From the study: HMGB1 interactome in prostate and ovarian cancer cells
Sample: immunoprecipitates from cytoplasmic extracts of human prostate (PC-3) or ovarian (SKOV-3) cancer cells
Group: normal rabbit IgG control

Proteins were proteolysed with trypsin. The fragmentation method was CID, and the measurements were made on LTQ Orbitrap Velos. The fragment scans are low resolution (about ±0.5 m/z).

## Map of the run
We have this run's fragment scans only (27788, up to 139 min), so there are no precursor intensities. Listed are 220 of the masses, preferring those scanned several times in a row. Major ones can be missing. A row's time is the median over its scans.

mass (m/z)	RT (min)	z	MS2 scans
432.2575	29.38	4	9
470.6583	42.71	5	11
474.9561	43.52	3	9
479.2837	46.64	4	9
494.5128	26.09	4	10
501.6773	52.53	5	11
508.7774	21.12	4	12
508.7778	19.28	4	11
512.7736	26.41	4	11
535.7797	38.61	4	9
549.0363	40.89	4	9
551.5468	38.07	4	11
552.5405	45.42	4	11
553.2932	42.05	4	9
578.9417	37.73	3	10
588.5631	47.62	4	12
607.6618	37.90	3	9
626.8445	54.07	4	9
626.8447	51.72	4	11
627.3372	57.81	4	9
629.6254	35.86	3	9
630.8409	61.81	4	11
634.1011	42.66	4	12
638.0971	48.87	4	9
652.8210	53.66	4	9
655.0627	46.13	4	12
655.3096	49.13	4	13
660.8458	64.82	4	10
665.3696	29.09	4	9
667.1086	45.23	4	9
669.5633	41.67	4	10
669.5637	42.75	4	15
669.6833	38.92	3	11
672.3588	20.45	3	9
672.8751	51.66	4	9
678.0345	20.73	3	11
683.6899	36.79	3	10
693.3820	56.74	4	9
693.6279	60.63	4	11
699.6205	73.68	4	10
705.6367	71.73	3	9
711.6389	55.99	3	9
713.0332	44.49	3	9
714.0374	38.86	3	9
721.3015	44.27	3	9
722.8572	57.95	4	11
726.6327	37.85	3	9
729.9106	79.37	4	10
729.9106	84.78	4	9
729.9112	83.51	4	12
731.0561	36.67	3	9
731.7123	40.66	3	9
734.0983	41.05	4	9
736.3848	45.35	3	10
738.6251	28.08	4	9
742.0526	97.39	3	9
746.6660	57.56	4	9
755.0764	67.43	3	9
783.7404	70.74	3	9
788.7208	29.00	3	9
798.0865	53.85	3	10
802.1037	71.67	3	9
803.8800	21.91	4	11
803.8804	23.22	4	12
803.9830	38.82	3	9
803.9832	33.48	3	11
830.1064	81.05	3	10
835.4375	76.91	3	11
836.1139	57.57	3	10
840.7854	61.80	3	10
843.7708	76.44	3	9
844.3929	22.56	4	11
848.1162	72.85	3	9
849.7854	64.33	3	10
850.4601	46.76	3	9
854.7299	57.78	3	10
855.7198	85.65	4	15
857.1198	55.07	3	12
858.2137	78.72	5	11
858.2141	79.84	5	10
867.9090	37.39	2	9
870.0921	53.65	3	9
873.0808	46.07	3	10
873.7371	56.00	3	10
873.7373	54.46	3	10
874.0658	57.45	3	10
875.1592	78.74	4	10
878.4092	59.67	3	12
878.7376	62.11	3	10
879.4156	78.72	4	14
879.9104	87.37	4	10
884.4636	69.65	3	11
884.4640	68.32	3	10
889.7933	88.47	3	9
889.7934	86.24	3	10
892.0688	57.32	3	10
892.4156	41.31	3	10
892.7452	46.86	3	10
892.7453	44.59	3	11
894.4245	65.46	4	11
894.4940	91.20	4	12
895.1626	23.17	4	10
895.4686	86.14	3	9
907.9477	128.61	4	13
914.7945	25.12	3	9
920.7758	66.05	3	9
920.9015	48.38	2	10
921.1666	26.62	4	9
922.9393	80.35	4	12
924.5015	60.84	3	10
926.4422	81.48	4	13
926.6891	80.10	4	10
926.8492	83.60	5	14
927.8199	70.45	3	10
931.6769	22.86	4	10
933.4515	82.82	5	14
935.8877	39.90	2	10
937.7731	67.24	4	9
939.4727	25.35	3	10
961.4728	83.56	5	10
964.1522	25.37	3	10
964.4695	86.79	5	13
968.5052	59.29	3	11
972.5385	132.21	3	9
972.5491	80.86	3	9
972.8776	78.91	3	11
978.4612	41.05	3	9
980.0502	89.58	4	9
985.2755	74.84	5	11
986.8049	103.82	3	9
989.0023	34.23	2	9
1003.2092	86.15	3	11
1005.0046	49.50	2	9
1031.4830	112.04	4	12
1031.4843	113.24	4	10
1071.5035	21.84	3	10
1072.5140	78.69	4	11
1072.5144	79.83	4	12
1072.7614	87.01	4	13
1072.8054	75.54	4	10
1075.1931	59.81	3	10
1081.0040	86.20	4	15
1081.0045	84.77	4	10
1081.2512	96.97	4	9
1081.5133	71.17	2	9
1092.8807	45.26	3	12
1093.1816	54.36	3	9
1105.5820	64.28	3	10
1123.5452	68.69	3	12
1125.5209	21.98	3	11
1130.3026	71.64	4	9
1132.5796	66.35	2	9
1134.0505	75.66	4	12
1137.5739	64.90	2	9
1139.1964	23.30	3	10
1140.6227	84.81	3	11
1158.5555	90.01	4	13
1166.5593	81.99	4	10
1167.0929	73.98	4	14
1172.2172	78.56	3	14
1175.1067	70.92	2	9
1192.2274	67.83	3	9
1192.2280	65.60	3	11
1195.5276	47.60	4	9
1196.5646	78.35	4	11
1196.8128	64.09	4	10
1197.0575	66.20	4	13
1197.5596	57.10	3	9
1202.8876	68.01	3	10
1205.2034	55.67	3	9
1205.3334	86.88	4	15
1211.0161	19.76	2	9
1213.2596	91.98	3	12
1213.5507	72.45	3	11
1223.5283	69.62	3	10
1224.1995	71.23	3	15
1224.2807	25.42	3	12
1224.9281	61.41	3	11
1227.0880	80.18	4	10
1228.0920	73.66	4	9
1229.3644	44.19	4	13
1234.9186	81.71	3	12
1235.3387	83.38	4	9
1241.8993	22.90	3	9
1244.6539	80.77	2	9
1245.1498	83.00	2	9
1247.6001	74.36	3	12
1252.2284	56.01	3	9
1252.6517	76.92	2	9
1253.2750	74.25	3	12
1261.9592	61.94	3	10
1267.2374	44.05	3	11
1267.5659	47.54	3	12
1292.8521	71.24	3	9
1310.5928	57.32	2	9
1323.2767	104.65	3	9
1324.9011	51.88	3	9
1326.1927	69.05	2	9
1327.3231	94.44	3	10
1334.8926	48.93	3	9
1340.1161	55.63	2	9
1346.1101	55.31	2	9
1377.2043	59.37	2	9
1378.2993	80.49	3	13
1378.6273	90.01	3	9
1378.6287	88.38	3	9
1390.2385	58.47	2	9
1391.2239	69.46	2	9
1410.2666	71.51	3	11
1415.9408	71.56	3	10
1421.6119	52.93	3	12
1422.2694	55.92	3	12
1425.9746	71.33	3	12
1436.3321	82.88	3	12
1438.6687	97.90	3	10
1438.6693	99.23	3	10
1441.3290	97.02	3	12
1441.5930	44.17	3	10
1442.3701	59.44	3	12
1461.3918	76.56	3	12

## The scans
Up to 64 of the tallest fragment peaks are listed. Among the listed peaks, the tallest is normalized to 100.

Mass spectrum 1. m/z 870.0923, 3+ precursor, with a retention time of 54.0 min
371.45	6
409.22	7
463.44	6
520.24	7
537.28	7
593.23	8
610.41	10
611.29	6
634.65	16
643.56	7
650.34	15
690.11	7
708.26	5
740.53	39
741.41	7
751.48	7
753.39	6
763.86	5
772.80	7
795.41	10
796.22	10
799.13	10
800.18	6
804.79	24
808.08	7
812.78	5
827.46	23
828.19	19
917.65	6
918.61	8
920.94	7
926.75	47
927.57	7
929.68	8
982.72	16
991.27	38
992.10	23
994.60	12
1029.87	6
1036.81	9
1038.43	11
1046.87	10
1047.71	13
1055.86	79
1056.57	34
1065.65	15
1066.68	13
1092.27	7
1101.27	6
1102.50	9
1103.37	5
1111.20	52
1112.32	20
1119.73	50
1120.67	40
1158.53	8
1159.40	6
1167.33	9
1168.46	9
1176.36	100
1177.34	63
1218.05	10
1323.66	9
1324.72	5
Ion assignments: y3 +SFR = 409.22; y4 +Q = 537.28; y5 +L = 650.34; y6 +T = 751.48; y8 +EN = 994.60; y9 +A = 1065.65; y11 +EE = 1323.66; y12++ +R = 740.53; y13++ +Q = 804.79; y15++ +ML = 926.75; y16++ +E = 991.27; y17++ +E = 1055.86; y18++ +Q = 1119.73; y19++ +L = 1176.36; y20+++ +K = 827.46; b3 +EKL = 371.45; b10++ = 643.56; b11++ +E = 708.26; b12++ +E = 772.80; b13++ +A = 808.08; b15++ +EN = 929.68; b17++ +TL = 1036.81; b20++ +QSF = 1218.05; y4-NH3 = 520.24; y15-H2O++ = 917.65; y19-H2O++ = 1167.33; b5-H2O = 610.41; b10-H2O++ = 634.65; b13-H2O++ = 799.13; y9 iso1 = 1066.68; y11 iso1 = 1324.72
Sequence: EKLQEEMLQREEAENTLQSFR (prob. 99%)
From: Vimentin (VIM, P08670)

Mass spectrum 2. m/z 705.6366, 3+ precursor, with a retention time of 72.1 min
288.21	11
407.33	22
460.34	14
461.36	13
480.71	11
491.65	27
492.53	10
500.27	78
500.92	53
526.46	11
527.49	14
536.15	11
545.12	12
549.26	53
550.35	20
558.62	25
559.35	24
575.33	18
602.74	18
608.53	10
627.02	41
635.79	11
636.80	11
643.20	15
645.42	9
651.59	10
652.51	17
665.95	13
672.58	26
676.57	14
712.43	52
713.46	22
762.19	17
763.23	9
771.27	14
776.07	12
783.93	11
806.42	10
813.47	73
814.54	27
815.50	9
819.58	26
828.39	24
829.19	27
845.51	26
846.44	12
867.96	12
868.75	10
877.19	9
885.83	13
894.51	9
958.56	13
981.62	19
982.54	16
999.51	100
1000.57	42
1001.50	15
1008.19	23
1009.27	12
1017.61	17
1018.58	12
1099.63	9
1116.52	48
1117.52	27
Ion assignments: y5 = 549.26; y6 +Y = 712.43; y7 +T = 813.47; y7++ = 407.33; y8 +W = 999.51; y11++ +DGV = 635.79; y14++ +NGV = 771.27; b4 = 460.34; b5 +D = 575.33; b8 +NGV = 845.51; b9++ +D = 480.71; b11 +GV = 1116.52; b14++ +WTY = 783.93; y11-H2O++ = 627.02; b10-H2O++ or y8++ = 500.27; y15++ or b8-NH3 = 828.39; y5 iso1 = 550.35; y6 iso1 = 713.46; y7 iso1 = 814.54; b8 iso1 = 846.44; y8 iso1 = 1000.57; b11 iso1 = 1117.52
Sequence: (pyro)-QYANDNGVDGVWTYDDATK (prob. 99%)
From: Immunoglobulin G-binding protein G (spg, P06654, Streptococcus sp.), a common contaminant

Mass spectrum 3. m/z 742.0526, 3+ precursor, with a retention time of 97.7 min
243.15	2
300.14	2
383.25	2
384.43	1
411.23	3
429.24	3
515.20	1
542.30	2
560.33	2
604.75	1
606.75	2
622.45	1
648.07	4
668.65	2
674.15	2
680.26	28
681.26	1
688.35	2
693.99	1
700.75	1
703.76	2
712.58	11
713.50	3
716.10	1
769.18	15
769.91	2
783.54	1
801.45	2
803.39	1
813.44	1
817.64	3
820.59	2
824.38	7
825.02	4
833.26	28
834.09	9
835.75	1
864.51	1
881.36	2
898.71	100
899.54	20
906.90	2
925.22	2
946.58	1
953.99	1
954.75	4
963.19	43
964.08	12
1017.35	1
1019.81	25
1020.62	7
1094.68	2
Ion assignments: y11++ = 648.07; y12++ +E = 712.58; y13++ +I = 769.18; y14++ +Q = 833.26; y15++ +M = 898.71; y16++ +E = 963.19; y17++ +L = 1019.81; y17+++ = 680.26; b4 = 429.24; b6 +MQ = 688.35; b7 +I = 801.45; b4-H2O = 411.23
Sequence: ADLEMQIESLTEELAYLKK (prob. 99%)
From: Keratin, type I cytoskeletal 10 (KRT10, P13645) (or a close relative), a common contaminant

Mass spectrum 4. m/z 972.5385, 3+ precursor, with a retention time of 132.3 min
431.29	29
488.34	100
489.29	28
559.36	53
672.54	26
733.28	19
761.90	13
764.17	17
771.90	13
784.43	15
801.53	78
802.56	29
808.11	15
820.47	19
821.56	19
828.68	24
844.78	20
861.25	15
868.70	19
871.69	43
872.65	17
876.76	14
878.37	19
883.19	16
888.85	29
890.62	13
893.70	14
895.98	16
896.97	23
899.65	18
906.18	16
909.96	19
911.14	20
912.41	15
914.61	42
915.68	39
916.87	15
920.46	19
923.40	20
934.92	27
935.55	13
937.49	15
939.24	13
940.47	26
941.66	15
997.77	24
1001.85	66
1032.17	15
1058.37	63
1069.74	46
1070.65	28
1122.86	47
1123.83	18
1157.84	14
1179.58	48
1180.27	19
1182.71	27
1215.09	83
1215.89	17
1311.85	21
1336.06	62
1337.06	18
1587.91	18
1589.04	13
Ion assignments: y4 = 431.29; y5 +G = 488.34; y6 +A = 559.36; y7 +L = 672.54; y8 +E = 801.53; y9 +L = 914.61; b9 = 828.68; b10 +A = 899.65; b12 +AV = 1069.74; b14 +LE = 1311.85; b20++ = 1001.85; b21++ +L = 1058.37; b22++ +E = 1122.86; b23++ +L = 1179.58; b24++ +A = 1215.09; b27++ +GNA = 1336.06; b18-H2O++ = 871.69; b13 or y22++ = 1182.71; b16 or y15-NH3 = 1587.91; y5 iso1 = 489.29; y8 iso1 = 802.56; b12 iso1 = 1070.65
Sequence: VGAGAPVYLAAVLEYLTAEILELAGNAAR (prob. 90%)
From: Histone H2A type 1-D (H2AC7, P20671) (or a close relative)

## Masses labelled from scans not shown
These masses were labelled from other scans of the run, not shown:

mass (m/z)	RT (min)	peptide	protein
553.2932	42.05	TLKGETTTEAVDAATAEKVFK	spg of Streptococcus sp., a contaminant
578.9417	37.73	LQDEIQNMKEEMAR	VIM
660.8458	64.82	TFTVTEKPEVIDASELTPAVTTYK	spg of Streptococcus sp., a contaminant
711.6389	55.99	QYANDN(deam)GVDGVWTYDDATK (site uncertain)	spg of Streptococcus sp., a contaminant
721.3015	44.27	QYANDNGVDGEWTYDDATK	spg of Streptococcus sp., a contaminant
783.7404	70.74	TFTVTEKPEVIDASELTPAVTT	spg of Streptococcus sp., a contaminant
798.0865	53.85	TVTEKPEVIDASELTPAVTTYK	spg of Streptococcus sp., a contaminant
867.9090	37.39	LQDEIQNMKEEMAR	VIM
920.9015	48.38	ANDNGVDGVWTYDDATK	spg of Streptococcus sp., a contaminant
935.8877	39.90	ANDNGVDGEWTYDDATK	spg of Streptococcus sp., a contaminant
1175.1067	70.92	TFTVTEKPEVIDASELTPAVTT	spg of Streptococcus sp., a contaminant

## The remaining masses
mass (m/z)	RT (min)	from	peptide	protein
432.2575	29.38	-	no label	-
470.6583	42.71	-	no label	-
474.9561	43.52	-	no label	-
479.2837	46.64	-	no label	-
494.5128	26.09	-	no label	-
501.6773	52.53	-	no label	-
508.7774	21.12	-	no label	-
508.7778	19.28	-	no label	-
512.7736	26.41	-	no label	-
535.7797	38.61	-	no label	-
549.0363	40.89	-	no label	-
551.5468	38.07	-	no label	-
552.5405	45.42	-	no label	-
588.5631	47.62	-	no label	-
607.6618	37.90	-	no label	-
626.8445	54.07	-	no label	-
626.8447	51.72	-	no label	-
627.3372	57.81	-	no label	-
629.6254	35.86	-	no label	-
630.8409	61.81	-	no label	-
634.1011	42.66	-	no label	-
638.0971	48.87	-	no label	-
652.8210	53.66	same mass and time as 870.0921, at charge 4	EKLQEEMLQREEAENTLQSFR	VIM
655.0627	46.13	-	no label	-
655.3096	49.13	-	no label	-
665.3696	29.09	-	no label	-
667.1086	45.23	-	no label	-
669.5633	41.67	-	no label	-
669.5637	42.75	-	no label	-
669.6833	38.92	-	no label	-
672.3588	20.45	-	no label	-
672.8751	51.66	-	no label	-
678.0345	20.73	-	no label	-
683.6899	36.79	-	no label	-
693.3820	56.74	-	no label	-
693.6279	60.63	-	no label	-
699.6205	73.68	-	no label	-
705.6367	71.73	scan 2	(pyro)-QYANDNGVDGVWTYDDATK	spg of Streptococcus sp., a contaminant
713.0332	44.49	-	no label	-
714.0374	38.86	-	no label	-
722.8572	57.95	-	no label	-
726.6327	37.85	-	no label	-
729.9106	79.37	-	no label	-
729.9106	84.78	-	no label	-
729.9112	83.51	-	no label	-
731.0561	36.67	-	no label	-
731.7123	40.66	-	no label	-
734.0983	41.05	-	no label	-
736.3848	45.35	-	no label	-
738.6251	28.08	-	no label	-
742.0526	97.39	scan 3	ADLEMQIESLTEELAYLKK	KRT10 (or a close relative), a contaminant
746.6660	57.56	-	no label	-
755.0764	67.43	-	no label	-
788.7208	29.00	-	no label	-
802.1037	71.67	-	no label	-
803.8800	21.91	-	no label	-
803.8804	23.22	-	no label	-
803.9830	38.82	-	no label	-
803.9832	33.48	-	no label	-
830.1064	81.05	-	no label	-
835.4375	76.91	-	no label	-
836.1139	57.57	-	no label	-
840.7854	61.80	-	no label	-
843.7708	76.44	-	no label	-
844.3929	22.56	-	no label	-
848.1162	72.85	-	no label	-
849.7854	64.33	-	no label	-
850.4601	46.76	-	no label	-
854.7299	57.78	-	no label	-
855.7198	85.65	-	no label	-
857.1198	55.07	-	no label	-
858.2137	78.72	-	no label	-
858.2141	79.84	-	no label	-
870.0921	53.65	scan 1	EKLQEEMLQREEAENTLQSFR	VIM
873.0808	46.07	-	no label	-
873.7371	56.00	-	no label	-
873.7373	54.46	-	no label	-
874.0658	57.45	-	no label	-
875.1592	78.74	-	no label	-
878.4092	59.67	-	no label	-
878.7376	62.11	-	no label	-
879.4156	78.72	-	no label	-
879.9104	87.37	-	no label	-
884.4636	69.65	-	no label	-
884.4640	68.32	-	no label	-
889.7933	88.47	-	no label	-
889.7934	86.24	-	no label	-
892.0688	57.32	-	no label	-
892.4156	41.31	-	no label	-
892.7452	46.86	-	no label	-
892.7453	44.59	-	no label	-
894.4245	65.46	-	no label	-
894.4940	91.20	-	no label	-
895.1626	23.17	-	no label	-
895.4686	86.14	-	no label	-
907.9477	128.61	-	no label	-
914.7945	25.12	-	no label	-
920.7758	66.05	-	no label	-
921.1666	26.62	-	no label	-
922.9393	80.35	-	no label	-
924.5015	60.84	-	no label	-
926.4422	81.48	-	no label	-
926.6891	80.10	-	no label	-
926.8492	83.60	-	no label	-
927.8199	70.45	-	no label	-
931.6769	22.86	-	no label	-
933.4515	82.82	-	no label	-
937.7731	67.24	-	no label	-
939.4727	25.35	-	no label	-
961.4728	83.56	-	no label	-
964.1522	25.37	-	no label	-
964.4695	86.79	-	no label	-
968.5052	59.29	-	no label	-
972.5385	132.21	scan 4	VGAGAPVYLAAVLEYLTAEILELAGNAAR	H2AC7 (or a close relative)
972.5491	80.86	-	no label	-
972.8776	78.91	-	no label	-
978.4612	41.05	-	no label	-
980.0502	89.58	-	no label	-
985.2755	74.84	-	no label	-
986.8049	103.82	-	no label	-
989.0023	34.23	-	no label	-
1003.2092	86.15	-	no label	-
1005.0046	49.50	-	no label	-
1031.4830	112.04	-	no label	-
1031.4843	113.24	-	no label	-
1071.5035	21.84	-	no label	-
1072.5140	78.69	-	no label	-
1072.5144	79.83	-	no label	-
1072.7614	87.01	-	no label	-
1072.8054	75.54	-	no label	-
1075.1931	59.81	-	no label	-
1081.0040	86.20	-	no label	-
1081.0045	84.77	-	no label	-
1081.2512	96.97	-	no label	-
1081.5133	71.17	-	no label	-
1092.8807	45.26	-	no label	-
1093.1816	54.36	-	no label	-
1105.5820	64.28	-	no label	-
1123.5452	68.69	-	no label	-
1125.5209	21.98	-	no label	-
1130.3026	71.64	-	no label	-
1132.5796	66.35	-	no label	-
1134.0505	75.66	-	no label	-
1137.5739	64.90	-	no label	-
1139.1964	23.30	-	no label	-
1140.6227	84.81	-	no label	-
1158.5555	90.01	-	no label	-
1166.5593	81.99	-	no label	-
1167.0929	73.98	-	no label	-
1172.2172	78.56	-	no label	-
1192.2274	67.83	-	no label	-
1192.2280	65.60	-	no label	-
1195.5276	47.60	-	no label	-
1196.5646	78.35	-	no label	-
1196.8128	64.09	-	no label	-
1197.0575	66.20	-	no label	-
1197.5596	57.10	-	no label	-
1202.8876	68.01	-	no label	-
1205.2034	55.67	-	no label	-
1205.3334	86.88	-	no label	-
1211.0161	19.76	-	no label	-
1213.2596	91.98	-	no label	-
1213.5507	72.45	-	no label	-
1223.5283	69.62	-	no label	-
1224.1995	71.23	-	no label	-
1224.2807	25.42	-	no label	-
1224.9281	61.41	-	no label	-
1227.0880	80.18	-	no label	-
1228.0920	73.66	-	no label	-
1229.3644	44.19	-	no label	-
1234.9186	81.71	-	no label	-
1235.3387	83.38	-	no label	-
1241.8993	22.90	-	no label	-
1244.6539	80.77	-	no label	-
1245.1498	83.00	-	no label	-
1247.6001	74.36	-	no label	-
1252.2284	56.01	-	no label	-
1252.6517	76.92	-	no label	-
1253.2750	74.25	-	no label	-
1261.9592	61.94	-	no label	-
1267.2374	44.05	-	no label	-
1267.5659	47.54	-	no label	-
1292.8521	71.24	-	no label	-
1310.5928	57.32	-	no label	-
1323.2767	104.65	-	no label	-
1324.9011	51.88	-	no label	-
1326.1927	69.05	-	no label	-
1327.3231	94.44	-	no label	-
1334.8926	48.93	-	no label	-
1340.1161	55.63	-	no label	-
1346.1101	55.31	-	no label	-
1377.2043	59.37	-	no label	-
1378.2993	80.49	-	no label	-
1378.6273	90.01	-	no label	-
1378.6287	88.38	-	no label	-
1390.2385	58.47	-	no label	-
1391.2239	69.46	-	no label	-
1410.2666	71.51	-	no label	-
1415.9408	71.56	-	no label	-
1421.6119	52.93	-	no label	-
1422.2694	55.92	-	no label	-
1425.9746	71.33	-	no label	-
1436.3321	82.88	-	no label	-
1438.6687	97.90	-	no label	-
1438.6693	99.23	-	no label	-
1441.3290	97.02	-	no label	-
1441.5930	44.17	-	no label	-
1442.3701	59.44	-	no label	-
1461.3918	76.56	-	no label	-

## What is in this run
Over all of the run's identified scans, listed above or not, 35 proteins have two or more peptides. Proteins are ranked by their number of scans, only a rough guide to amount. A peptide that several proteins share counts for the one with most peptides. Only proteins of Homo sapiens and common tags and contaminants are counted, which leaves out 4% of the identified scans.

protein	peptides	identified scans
Immunoglobulin G-binding protein G (spg, P06654, Streptococcus sp.), a common contaminant	37	815
Vimentin (VIM, P08670)	48	632
Serine protease 1 (PRSS1, P00760, Bos taurus), a common contaminant	14	347
Plectin (PLEC, Q15149)	112	286
Keratin, type II cytoskeletal 1 (KRT1, P04264), a common contaminant	26	115
Desmoplakin (DSP, P15924)	45	98
Keratin, type I cytoskeletal 10 (KRT10, P13645), a common contaminant	19	69
Keratin, type I cytoskeletal 9 (KRT9, P35527), a common contaminant	16	63
E3 ubiquitin-protein ligase TRIM21 (TRIM21, P19474)	14	60
Histone H3.1 (H3C1, P68431)	4	60
Histone H2A type 1-D (H2AC7, P20671) (or a close relative)	5	57
Keratin, type II cytoskeletal 2 epidermal (KRT2, P35908), a common contaminant	14	38
Keratin, type I cytoskeletal 19 (KRT19, P08727)	10	34
Keratin, type II cytoskeletal 8 (KRT8, P05787)	11	33
Histone H4 (H4C1, P62805)	7	32
Alpha-S1-casein (CSN1S1, P02662, Bos taurus), a common contaminant	6	28
Tubulin beta chain (TUBB, P07437)	9	25
Histone H1.2 (H1-2, P16403)	7	21
Beta-casein (CSN2, P02666, Bos taurus), a common contaminant	2	19
Tubulin alpha-1A chain (TUBA1A, Q71U36) (or a close relative)	7	17
Histone H2A.Z (H2AZ1, P0C0S5) (or a close relative)	2	16
Histone H2B type 1-D (H2BC5, P58876) (or a close relative)	3	15
Keratin, type I cytoskeletal 18 (KRT18, P05783)	5	11
Keratin, type II cytoskeletal 5 (KRT5, P13647), a common contaminant	5	9
Keratin, type I cytoskeletal 14 (KRT14, P02533), a common contaminant	3	7
Y-box-binding protein 1 (YBX1, P67809)	2	6
Actin, cytoplasmic 2 (ACTG1, P63261) (or a close relative)	4	5
Replication protein A 70 kDa DNA-binding subunit (RPA1, P27694)	3	5
Elongation factor 1-alpha 1 (EEF1A1, P68104) (or a close relative)	2	5
Beta-lactoglobulin (LGB, P02754, Bos taurus), a common contaminant	2	5
Alpha-S2-casein (CSN1S2, P02663, Bos taurus), a common contaminant	3	4
Catalase (CAT, P04040)	2	3
Heat shock cognate 71 kDa protein (HSPA8, P11142) (or a close relative)	2	3
CDK5 regulatory subunit-associated protein 2 (CDK5RAP2, Q96SN8)	2	2
A-kinase anchor protein 9 (AKAP9, Q99996)	2	2